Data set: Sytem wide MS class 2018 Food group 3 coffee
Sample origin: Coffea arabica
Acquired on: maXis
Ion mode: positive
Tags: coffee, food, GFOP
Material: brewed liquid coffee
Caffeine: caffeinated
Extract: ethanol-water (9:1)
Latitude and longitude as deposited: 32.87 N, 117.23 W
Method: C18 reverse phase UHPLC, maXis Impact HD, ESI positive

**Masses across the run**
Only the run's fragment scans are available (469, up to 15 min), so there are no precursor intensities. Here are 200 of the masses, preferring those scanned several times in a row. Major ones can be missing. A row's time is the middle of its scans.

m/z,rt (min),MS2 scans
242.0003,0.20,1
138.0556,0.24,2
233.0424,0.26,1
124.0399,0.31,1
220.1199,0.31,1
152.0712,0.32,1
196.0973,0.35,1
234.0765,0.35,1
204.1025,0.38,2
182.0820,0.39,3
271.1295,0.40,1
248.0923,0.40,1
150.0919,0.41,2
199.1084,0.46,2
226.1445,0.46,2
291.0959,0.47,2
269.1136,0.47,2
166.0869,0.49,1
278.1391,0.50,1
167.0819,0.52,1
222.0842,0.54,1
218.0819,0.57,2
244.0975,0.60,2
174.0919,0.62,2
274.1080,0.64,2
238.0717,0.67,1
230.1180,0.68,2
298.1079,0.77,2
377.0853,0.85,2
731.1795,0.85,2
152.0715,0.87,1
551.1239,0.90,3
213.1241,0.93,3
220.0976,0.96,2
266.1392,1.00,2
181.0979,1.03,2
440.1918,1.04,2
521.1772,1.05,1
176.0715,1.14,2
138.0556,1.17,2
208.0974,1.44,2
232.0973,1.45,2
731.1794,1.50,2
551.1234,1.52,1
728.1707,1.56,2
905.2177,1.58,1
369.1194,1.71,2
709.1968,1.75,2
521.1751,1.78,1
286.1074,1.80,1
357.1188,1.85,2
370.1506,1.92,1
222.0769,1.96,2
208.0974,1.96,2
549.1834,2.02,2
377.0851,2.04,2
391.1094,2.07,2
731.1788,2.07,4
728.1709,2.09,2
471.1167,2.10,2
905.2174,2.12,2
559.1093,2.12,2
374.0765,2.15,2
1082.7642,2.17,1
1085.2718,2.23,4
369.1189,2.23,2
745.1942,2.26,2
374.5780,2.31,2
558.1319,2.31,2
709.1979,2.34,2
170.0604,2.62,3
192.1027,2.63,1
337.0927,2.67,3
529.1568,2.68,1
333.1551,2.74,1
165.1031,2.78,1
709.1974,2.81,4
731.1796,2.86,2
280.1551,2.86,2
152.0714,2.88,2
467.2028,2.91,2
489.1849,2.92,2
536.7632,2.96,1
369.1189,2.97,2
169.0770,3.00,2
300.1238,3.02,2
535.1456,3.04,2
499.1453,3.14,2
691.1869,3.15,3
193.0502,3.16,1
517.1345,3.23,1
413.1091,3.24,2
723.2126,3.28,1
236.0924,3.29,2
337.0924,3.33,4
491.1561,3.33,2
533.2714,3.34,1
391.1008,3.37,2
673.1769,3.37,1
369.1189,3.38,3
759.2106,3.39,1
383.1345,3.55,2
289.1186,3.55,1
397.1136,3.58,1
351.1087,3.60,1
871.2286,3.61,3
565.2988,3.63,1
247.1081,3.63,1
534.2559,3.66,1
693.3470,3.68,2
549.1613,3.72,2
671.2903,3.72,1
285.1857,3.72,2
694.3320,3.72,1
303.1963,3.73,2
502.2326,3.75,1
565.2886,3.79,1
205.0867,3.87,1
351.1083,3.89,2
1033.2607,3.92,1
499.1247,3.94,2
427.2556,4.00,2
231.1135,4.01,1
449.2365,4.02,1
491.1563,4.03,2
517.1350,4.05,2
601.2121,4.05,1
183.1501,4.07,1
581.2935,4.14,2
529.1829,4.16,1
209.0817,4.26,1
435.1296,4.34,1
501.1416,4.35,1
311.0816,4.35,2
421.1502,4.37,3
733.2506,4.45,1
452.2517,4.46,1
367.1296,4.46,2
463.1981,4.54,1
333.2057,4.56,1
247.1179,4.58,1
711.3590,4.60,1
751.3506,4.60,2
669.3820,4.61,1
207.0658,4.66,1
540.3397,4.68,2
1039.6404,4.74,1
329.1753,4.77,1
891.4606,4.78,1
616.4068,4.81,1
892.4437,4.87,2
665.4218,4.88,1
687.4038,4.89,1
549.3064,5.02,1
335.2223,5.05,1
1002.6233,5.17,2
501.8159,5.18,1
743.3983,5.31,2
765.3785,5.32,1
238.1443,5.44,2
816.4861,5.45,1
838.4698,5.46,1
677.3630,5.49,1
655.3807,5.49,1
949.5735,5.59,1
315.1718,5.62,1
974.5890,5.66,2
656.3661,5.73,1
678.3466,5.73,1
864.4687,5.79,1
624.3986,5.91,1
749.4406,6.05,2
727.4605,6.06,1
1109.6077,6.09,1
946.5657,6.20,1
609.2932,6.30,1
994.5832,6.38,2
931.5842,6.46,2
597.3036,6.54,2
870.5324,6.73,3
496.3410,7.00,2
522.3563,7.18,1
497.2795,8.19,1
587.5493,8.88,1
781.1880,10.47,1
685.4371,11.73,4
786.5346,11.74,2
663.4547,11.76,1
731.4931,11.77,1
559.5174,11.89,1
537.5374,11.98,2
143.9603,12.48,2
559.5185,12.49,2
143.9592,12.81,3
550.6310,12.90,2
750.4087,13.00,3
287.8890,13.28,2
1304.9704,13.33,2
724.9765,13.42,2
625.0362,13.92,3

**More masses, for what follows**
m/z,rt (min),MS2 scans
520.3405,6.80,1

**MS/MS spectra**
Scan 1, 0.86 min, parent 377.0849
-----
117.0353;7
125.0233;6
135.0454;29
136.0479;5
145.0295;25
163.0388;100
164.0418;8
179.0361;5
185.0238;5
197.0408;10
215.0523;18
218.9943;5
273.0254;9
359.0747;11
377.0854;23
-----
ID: [M+Na]+ of C16H18O9; best candidate, uncertain: Chlorogenic Acid, O=C(C=Cc1ccc(O)c(O)c1)OC1CC(O)(C(=O)O)CC(O)C1O.

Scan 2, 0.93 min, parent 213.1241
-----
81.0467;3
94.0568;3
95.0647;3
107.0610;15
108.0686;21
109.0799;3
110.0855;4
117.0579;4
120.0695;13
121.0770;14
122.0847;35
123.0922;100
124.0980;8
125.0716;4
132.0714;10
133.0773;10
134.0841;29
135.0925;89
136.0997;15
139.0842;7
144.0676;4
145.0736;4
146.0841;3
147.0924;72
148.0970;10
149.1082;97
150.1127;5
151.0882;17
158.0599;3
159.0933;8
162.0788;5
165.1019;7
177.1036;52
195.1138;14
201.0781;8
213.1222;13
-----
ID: C10H17N2O3+; most likely C10H16N2O3 as [M+H]+. No structure assigned. Class: Diazines.
Annotated peaks: 107.0610: C6H7N2+ | 108.0686: C6H8N2+• | 120.0695: C7H8N2+• | 121.0770: C7H9N2+ (loss of C3H8O3) | 122.0847: C7H10N2+• | 123.0922: C7H11N2+ (loss of C3H6O3) | 133.0773: C8H9N2+ | 134.0841: C8H10N2+• | 135.0925: C8H11N2+ (loss of C2H6O3) | 136.0997: C8H12N2+• | 147.0924: C9H11N2+ | 149.1082: C9H13N2+ (loss of CH2O2 + H2O) | 151.0882: C8H11N2O+ (loss of C2H6O2) | 159.0933: C10H11N2+ (loss of 3 H2O) | 177.1036: C10H13N2O+ (loss of 2 H2O) | 195.1138: C10H15N2O2+ (loss of H2O) | 213.1222: C10H17N2O3+ precursor
Possible structures for C10H16N2O3 [M+H]+ (probability): 4-(5,6-dimethylpyrazin-2-yl)butane-1,2,3-triol, Cc1ncc(CC(O)C(O)CO)nc1C: 13% | Cc1cnc(C)c(CC(O)C(O)CO)n1 (in silico): 6% | Cc1cnc(CC(O)C(O)CO)c(C)n1 (in silico): 3% | none of these: 78%

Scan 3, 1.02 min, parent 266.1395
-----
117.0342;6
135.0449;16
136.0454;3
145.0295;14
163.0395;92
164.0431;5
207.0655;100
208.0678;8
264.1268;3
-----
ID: C14H20NO4, seen as [M]+. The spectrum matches Caffeoylcholine, C[N+](C)(C)CCOC(=O)C=Cc1ccc(O)c(O)c1 (MSI level 2). Stereochemistry is not determined.
Annotated peaks: 117.0342: C8H5O+ | 135.0449: C8H7O2+ | 145.0295: C9H5O2+ | 207.0655: C11H11O4+ (loss of C3H9N)

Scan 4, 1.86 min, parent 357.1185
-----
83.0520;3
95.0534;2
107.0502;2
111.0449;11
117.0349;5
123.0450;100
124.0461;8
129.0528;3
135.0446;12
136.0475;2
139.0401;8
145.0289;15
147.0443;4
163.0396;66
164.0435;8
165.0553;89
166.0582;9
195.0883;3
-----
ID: Tentatively O=C(CCc1ccc(O)c(O)c1)OC1CC(O)(C(=O)O)CC(O)C1O or a related isomer (C16H20O9, [M+H]+).
Annotated peaks: 111.0449: C6H7O2+ | 117.0349: C8H5O+ | 123.0450: C7H7O2+ | 135.0446: C8H7O2+ | 139.0401: C7H7O3+ | 145.0289: C9H5O2+ | 165.0553: C9H9O3+
Possible structures for C16H20O9 [M+H]+ (probability): O=C(CCc1ccc(O)c(O)c1)OC1CC(O)(C(=O)O)CC(O)C1O: 36% | O=C(CCc1ccc(O)c(O)c1)OC1C(O)CC(O)(C(=O)O)CC1O (in silico): 3% | none of these: 61%

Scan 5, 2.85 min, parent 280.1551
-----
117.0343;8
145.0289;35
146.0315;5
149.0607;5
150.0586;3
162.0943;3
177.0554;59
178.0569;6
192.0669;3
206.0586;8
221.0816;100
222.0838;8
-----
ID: [M]+ of C15H22NO4, probably Feruloylcholine, COc1cc(C=CC(=O)OCC[N+](C)(C)C)ccc1O. Class: Cinnamic acids and derivatives.
Annotated peaks: 117.0343: C8H5O+ | 145.0289: C9H5O2+ | 149.0607: C9H9O2+ | 177.0554: C10H9O3+ feruloyl acylium | 221.0816: C12H13O4+ (loss of C3H9N)
Possible structures for C15H22NO4 [M]+ (probability): Feruloylcholine, COc1cc(C=CC(=O)OCC[N+](C)(C)C)ccc1O: 77% | COc1ccc(C=CC(=O)OCC[N+](C)(C)C)cc1O: 5% | none of these: 18%

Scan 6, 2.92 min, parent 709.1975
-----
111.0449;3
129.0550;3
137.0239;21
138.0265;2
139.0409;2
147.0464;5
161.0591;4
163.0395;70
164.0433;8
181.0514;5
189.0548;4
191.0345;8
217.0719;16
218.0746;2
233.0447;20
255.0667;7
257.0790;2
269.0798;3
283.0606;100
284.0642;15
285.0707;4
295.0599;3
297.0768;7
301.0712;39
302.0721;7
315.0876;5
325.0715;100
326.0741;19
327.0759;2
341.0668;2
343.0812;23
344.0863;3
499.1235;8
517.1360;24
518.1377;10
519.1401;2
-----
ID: C32H37O18+; most likely C32H36O18 as [M+H]+. No structure assigned.
Annotated peaks: 137.0239: C7H5O3+ | 181.0514: C9H9O4+ | 191.0345: C10H7O4+ | 217.0719: C9H13O6+ | 233.0447: C12H9O5+ | 255.0667: C15H11O4+ | 283.0606: C16H11O5+ | 297.0768: C17H13O5+ | 301.0712: C16H13O6+ | 315.0876: C17H15O6+ | 325.0715: C18H13O6+ | 517.1360: C25H25O12+

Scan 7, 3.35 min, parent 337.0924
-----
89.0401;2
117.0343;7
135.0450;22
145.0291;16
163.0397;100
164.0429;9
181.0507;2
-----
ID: C16H17O8+; most likely C16H16O8 as [M+H]+. No structure assigned. Class: Cinnamic acids and derivatives.
Annotated peaks: 117.0343: C8H5O+ | 135.0450: C8H7O2+ | 145.0291: C9H5O2+
Possible structures for C16H16O8 [M+H]+ (probability): Dactylifric acid, O=C(C=Cc1ccc(O)c(O)c1)OC1C=C(C(=O)O)CC(O)C1O: 14% | 3-Caffeoylquinic acid lactone, O=C(C=Cc1ccc(O)c(O)c1)OC1CC2(O)CC(OC2=O)C1O: 9% | 4-o-caffeoylshikimic acid, O=C(C=Cc1ccc(O)c(O)c1)OC1C(O)C=C(C(=O)O)CC1O: 7% | O=C(C=Cc1ccc(O)c(O)c1)OC12CC(O)C(O)C(C1)OC2=O: 5% | none of these: 65%

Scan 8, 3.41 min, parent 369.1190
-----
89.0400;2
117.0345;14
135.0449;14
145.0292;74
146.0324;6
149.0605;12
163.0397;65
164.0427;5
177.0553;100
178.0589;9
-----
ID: 3-O-Feruloylquinic acid, COc1cc(C=CC(=O)OC2CC(O)(C(=O)O)CC(O)C2O)ccc1O or a close isomer (C17H20O9, [M+H]+). Class: Organooxygen compounds.
Annotated peaks: 117.0345: C8H5O+ | 135.0449: C8H7O2+ | 145.0292: C9H5O2+ | 149.0605: C9H9O2+ | 177.0553: C10H9O3+
Possible structures for C17H20O9 [M+H]+ (probability): 3-O-Feruloylquinic acid, COc1cc(C=CC(=O)OC2CC(O)(C(=O)O)CC(O)C2O)ccc1O: 36% | COc1ccc(C=CC(=O)OC2CC(O)(C(=O)O)CC(O)C2O)cc1O: 8% | 4-Feruloylquinic acid, COc1cc(C=CC(=O)OC2C(O)CC(O)(C(=O)O)CC2O)ccc1O: 4% | none of these: 52%

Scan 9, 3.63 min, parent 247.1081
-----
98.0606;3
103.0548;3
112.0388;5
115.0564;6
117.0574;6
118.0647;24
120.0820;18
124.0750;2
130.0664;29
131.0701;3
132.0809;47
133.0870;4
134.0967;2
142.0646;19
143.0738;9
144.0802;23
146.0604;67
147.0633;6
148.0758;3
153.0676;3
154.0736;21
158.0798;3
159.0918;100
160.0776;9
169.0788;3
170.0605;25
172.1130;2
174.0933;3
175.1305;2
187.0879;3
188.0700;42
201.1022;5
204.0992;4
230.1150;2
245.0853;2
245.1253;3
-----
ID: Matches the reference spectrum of N-Acetyltryptophan. Formula C13H14N2O3, ion [M+H]+, structure CC(O)=NC(Cc1c[nH]c2ccccc12)C(=O)O.
Annotated peaks: 130.0664: C9H8N+ indolylmethyl (quinolinium) | 132.0809: C9H10N+ | 146.0604: C9H8NO+ | 159.0918: C10H11N2+ tryptophan immonium | 170.0605: C11H8NO+ (loss of C2H7NO2) | 187.0879: C11H11N2O+ (loss of C2H4O2)

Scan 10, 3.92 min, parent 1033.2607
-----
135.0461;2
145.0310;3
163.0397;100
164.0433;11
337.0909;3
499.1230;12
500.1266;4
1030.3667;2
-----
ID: Tentatively Cynarin, O=C(C=Cc1ccc(O)c(O)c1)OC1CC(OC(=O)C=Cc2ccc(O)c(O)c2)(C(=O)O)CC(O)C1O or a related isomer (C25H24O12, [2M+H]+). This ion alone may not settle the call.

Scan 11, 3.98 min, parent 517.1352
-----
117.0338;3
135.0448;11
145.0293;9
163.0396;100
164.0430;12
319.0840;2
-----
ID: Isochlorogenic acid A, O=C(C=Cc1ccc(O)c(O)c1)OC1CC(O)(C(=O)O)CC(OC(=O)C=Cc2ccc(O)c(O)c2)C1O or a close isomer (C25H24O12, [M+H]+).
Annotated peaks: 135.0448: C8H7O2+ | 145.0293: C9H5O2+
Possible structures for C25H24O12 [M+H]+ (probability): Isochlorogenic acid A, O=C(C=Cc1ccc(O)c(O)c1)OC1CC(O)(C(=O)O)CC(OC(=O)C=Cc2ccc(O)c(O)c2)C1O: 42% | 3,4-di-O-caffeoylquinic acid, O=C(C=Cc1ccc(O)c(O)c1)OC1CC(O)(C(=O)O)CC(O)C1OC(=O)C=Cc1ccc(O)c(O)c1: 17% | Cynarin, O=C(C=Cc1ccc(O)c(O)c1)OC1CC(OC(=O)C=Cc2ccc(O)c(O)c2)(C(=O)O)CC(O)C1O: 13% | 1,4-Dicaffeoylquinic acid, O=C(C=Cc1ccc(O)c(O)c1)OC1C(O)CC(OC(=O)C=Cc2ccc(O)c(O)c2)(C(=O)O)CC1O: 6% | none of these: 22%

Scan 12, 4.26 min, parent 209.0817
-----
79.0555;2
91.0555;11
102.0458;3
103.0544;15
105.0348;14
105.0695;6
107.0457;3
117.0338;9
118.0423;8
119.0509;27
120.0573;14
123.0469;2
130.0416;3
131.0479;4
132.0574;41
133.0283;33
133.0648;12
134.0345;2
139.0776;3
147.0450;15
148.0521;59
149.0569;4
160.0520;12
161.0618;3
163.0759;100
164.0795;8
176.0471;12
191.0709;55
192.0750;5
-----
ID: C11H12O4, seen as [M+H]+. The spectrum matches 3,4-Dimethoxycinnamic acid, COc1ccc(C=CC(=O)O)cc1OC (MSI level 2).
Annotated peaks: 79.0555: C6H7+ | 91.0555: C7H7+ benzyl/tropylium | 103.0544: C8H7+ | 105.0348: C7H5O+ | 117.0338: C8H5O+ (loss of C3H8O3) | 120.0573: C8H8O+• | 132.0574: C9H8O+• | 133.0283: C8H5O2+ (loss of C3H8O2) | 133.0648: C9H9O+ (loss of C2H4O3) | 147.0450: C9H7O2+ coumaroyl acylium | 148.0521: C9H8O2+• | 160.0520: C10H8O2+• | 163.0759: C10H11O2+ (loss of CH2O2) | 176.0471: C10H8O3+• | 191.0709: C11H11O3+ (loss of H2O)

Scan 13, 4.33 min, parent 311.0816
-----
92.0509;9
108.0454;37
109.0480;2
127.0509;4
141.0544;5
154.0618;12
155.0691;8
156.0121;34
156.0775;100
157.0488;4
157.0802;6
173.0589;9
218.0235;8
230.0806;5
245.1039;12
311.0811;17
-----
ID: [M+H]+ of C12H14N4O4S, probably Sulfadimethoxine, COc1cc(NS(=O)(=O)c2ccc(N)cc2)nc(OC)n1.
Annotated peaks: 92.0509: C6H6N+ | 108.0454: C6H6NO+ | 154.0618: C6H8N3O2+ | 156.0121: C6H6NO2S+ | 156.0775: C6H10N3O2+ | 218.0235: C6H8N3O4S+ (loss of C6H7N) | 245.1039: C12H13N4O2+ (loss of H2O2S) | 311.0811: C12H15N4O4S+ precursor
Possible structures for C12H14N4O4S [M+H]+ (probability): Sulfadimethoxine, COc1cc(NS(=O)(=O)c2ccc(N)cc2)nc(OC)n1: 79% | sulphamoprine, COc1cc(OC)nc(NS(=O)(=O)c2ccc(N)cc2)n1: 9% | Sulfadoxine, COc1ncnc(NS(=O)(=O)c2ccc(N)cc2)c1OC: 5% | none of these: 7%

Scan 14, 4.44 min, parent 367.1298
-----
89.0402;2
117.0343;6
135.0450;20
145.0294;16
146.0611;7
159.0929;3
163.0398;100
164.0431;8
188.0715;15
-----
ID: N-Caffeoyltryptophan, C20H18N2O5, [M+H]+, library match (level 2). SMILES O=C(C=Cc1ccc(O)c(O)c1)NC(Cc1c[nH]c2ccccc12)C(=O)O Stereochemistry is not determined.
Annotated peaks: 117.0343: C8H5O+ | 135.0450: C8H7O2+ | 145.0294: C9H5O2+ | 146.0611: C9H8NO+ | 159.0929: C10H11N2+ tryptophan immonium | 188.0715: C11H10NO2+

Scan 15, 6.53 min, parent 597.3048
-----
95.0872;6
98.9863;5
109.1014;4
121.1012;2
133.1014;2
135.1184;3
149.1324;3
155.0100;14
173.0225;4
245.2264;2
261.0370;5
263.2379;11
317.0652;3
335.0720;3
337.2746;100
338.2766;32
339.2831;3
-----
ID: A weak lead: LPI 18:2, C27H49O12P, [M+H]+.
Annotated peaks: 173.0225: C3H10O6P+ | 263.2379: C18H31O+ | 337.2746: C21H37O3+

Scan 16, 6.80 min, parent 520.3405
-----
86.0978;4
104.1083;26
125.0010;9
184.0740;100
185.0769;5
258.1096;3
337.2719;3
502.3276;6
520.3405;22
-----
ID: lysophosphatidylcholine; LPC 18:2; C26H50NO7P; [M+H]+.
Annotated peaks: 104.1083: C5H14NO+ | 125.0010: C2H6O4P+ | 184.0740: C5H15NO4P+ | 520.3405: C26H51NO7P+ precursor

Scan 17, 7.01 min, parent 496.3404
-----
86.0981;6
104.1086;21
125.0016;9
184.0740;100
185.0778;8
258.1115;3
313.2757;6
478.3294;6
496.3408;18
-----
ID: Lipid: LPC 16:0 (C24H50NO7P, [M+H]+). Branching and the place of the chain on the backbone are not determined.
Annotated peaks: 104.1086: C5H14NO+ | 184.0740: C5H15NO4P+ | 313.2757: C19H37O3+ | 496.3408: C24H51NO7P+ precursor

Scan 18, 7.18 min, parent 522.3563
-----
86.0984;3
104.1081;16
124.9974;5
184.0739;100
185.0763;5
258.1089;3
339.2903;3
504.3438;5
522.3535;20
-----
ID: Level 3: LPC 18:1 | C26H52NO7P | [M+H]+. Double-bond position and branching are not determined.
Annotated peaks: 104.1081: C5H14NO+ | 184.0739: C5H15NO4P+ | 522.3535: C26H53NO7P+ precursor

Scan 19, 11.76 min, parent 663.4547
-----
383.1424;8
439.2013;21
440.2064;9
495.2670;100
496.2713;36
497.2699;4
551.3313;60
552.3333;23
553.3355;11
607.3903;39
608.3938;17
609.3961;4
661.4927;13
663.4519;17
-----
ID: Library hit: Tris(2,4-di-tert-butylphenyl)phosphate; C42H63O4P; [M+H]+; CC(C)(C)c1ccc(OP(=O)(Oc2ccc(C(C)(C)C)cc2C(C)(C)C)Oc2ccc(C(C)(C)C)cc2C(C)(C)C)c(C(C)(C)C)c1. No standard was run, so an isomer is possible.
Annotated peaks: 383.1424: C22H24O4P+ | 495.2670: C30H40O4P+ | 551.3313: C34H48O4P+ | 663.4519: C42H64O4P+ precursor

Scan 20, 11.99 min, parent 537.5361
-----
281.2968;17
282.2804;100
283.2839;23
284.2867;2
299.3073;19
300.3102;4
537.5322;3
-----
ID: Tentatively N-[2-(hexadecanoylamino)ethyl]hexadecanamide, CCCCCCCCCCCCCCCC(=O)NCCNC(=O)CCCCCCCCCCCCCCC or a related isomer (C34H68N2O2, [M+H]+). Class: Fatty Acyls.
Annotated peaks: 281.2968: C18H37N2+ | 282.2804: C18H36NO+ | 299.3073: C18H39N2O+ | 537.5322: C34H69N2O2+ precursor

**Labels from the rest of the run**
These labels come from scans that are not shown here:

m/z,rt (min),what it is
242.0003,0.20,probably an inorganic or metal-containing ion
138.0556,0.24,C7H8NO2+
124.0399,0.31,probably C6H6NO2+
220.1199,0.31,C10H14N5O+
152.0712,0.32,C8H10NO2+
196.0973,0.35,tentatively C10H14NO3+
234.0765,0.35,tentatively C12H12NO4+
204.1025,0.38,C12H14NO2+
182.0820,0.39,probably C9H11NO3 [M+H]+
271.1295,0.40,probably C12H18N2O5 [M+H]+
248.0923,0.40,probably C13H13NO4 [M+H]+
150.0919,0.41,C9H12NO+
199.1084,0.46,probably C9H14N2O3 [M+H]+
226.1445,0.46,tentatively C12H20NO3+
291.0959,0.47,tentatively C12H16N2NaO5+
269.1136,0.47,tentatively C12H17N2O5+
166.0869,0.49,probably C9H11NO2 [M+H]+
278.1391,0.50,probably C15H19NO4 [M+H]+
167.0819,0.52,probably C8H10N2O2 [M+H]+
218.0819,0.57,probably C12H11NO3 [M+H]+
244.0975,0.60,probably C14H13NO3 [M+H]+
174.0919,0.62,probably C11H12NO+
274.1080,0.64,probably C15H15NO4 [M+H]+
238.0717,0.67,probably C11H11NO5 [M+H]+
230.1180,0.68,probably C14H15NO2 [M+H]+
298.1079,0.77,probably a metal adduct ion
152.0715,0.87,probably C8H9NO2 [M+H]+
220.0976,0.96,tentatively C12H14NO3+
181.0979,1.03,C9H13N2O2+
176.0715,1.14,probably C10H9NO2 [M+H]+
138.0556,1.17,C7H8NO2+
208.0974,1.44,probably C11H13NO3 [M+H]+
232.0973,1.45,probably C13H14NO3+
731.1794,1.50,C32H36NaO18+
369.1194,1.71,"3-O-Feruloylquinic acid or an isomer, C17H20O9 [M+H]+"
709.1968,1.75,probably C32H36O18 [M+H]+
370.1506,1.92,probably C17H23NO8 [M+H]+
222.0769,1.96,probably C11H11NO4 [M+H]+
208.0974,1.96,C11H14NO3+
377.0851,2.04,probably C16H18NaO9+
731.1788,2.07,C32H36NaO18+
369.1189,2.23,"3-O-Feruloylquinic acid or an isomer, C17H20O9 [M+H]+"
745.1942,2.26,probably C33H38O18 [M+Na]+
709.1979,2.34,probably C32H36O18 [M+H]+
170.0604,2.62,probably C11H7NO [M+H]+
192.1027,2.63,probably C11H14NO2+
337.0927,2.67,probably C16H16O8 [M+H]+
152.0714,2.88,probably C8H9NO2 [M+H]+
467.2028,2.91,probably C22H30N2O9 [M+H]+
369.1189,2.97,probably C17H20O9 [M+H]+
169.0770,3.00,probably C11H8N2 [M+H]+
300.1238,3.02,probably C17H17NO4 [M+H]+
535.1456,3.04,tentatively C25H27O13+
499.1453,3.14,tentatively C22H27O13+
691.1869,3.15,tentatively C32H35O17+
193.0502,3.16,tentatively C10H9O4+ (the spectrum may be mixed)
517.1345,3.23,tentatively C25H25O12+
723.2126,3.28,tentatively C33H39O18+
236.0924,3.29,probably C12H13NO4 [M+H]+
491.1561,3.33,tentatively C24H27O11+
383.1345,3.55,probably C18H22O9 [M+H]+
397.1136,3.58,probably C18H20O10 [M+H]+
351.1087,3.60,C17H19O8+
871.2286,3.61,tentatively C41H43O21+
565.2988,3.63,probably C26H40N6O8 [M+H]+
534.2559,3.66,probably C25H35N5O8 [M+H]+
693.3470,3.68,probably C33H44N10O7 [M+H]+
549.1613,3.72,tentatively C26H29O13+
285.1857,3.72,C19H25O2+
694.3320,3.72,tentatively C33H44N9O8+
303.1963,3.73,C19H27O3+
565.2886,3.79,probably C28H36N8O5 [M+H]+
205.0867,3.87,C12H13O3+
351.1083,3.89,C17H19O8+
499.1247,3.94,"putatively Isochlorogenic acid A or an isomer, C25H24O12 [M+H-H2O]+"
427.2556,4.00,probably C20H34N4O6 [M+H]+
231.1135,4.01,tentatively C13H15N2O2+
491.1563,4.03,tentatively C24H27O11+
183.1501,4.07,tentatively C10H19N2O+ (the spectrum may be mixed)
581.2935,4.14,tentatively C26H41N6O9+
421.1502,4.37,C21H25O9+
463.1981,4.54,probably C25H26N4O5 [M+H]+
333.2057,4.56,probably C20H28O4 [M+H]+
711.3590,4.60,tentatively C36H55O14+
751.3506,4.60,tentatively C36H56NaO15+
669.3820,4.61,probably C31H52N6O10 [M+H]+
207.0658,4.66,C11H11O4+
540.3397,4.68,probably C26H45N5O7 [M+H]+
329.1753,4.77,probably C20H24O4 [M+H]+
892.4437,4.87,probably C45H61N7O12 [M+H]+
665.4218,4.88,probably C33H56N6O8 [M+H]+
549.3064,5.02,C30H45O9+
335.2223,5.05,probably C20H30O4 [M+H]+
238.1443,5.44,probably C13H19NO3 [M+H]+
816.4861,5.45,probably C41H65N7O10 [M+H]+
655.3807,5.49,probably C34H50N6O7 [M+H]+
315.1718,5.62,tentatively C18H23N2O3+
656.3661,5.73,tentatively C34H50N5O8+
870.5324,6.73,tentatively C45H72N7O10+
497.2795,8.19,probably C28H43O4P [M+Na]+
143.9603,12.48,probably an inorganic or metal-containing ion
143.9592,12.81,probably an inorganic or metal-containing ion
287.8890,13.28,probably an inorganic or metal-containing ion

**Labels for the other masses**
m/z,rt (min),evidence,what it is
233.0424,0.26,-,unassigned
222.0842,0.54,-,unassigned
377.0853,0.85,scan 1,"tentatively Chlorogenic Acid, C16H18O9 [M+Na]+"
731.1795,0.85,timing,probably [2M+Na]+ of the molecule that gives 377.0853 (tentatively Chlorogenic Acid)
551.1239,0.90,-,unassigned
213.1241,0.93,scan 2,probably C10H16N2O3 [M+H]+
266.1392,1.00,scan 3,"putatively Caffeoylcholine, C14H20NO4 [M]+"
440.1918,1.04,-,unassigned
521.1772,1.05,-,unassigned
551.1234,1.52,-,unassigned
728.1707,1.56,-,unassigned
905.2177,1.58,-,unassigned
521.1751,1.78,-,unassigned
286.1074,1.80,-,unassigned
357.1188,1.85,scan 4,"tentatively O=C(CCc1ccc(O)c(O)c1)OC1CC(O)(C(=O)O)CC(O)C1O or an isomer, C16H20O9 [M+H]+"
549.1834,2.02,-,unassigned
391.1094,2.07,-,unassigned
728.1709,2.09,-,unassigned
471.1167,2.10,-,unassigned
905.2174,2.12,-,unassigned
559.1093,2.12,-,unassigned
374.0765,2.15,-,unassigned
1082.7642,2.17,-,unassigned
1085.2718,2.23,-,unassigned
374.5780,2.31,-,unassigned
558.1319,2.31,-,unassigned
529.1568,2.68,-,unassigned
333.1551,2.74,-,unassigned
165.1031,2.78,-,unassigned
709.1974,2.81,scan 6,probably C32H36O18 [M+H]+
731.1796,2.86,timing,probably [M+Na]+ of the molecule that gives 709.1974 (C32H36O18)
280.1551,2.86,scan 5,"likely Feruloylcholine, C15H22NO4 [M]+"
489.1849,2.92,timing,probably [M+Na]+ of the molecule that gives 467.2028 (C22H30N2O9)
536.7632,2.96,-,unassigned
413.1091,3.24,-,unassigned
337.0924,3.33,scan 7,probably C16H16O8 [M+H]+
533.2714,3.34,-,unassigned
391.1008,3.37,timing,probably [M+Na]+ of the molecule that gives 369.1189 (3-O-Feruloylquinic acid or an isomer)
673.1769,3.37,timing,probably [2M+H]+ of the molecule that gives 337.0924 (C16H16O8)
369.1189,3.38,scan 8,"3-O-Feruloylquinic acid or an isomer, C17H20O9 [M+H]+"
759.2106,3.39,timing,probably [2M+Na]+ of the molecule that gives 369.1189 (3-O-Feruloylquinic acid or an isomer)
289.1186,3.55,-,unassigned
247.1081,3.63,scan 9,"putatively N-Acetyltryptophan, C13H14N2O3 [M+H]+"
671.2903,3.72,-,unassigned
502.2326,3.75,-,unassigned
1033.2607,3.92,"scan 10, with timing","tentatively Cynarin or an isomer, C25H24O12 [2M+H]+, though it may just be [2M+H]+ of the molecule that gives 499.1247 (putatively Isochlorogenic acid A or an isomer)"
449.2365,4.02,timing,probably [M+Na]+ of the molecule that gives 427.2556 (C20H34N4O6)
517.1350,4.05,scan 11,"Isochlorogenic acid A or an isomer, C25H24O12 [M+H]+"
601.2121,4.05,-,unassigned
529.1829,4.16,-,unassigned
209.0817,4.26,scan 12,"putatively 3,4-Dimethoxycinnamic acid, C11H12O4 [M+H]+"
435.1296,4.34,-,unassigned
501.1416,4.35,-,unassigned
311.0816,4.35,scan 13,"likely Sulfadimethoxine, C12H14N4O4S [M+H]+, often an added standard"
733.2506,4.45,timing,probably [2M+H]+ of the molecule that gives 367.1296 (putatively N-Caffeoyltryptophan)
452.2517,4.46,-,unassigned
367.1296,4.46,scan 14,"putatively N-Caffeoyltryptophan, C20H18N2O5 [M+H]+"
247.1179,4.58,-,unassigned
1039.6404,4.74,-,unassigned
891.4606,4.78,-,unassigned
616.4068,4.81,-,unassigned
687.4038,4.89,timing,probably [M+Na]+ of the molecule that gives 665.4218 (C33H56N6O8)
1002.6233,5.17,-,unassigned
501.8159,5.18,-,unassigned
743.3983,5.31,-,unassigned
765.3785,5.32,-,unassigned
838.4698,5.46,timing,probably [M+Na]+ of the molecule that gives 816.4861 (C41H65N7O10)
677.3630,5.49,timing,probably [M+Na]+ of the molecule that gives 655.3807 (C34H50N6O7)
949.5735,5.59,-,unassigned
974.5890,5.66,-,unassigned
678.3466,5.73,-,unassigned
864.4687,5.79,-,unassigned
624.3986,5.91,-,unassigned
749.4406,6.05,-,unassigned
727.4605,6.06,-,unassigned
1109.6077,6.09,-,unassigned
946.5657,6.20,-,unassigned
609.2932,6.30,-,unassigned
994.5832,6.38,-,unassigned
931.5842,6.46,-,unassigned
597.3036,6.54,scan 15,"tentatively LPI 18:2, C27H49O12P [M+H]+"
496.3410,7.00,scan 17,"LPC 16:0, C24H50NO7P [M+H]+"
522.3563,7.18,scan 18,"LPC 18:1, C26H52NO7P [M+H]+"
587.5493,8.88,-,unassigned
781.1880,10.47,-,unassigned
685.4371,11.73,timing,"probably [M+Na]+ of the molecule that gives 663.4547 (putatively Tris(2,4-di-tert-butylphenyl)phosphate), usually a lab contaminant"
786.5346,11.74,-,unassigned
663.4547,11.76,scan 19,"putatively Tris(2,4-di-tert-butylphenyl)phosphate, C42H63O4P [M+H]+, usually a lab contaminant"
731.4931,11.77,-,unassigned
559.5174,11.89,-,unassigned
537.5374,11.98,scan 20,"tentatively N-[2-(hexadecanoylamino)ethyl]hexadecanamide or an isomer, C34H68N2O2 [M+H]+, usually a lab contaminant"
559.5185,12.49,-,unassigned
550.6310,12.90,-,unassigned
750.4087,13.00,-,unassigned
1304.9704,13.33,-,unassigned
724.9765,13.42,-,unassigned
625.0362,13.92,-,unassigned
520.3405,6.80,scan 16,"LPC 18:2, C26H50NO7P [M+H]+"

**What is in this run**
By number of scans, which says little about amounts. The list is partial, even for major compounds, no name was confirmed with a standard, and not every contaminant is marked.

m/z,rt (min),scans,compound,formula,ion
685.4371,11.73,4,"putatively Tris(2,4-di-tert-butylphenyl)phosphate, usually a lab contaminant",C42H63O4P,probably [M+Na]+
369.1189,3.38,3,3-O-Feruloylquinic acid or an isomer,C17H20O9,[M+H]+
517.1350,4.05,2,Isochlorogenic acid A or an isomer,C25H24O12,[M+H]+
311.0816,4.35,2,"likely Sulfadimethoxine, often an added standard",C12H14N4O4S,[M+H]+
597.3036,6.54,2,tentatively LPI 18:2,C27H49O12P,[M+H]+
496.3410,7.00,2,LPC 16:0,C24H50NO7P,[M+H]+
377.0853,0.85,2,tentatively Chlorogenic Acid,C16H18O9,[M+Na]+
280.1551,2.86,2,likely Feruloylcholine,C15H22NO4,[M]+
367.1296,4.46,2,putatively N-Caffeoyltryptophan,C20H18N2O5,[M+H]+
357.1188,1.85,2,tentatively O=C(CCc1ccc(O)c(O)c1)OC1CC(O)(C(=O)O)CC(O)C1O or an isomer,C16H20O9,[M+H]+
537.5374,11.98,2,"tentatively N-[2-(hexadecanoylamino)ethyl]hexadecanamide or an isomer, usually a lab contaminant",C34H68N2O2,[M+H]+
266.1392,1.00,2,putatively Caffeoylcholine,C14H20NO4,[M]+
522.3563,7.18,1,LPC 18:1,C26H52NO7P,[M+H]+
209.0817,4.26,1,"putatively 3,4-Dimethoxycinnamic acid",C11H12O4,[M+H]+
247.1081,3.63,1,putatively N-Acetyltryptophan,C13H14N2O3,[M+H]+
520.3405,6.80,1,LPC 18:2,C26H50NO7P,[M+H]+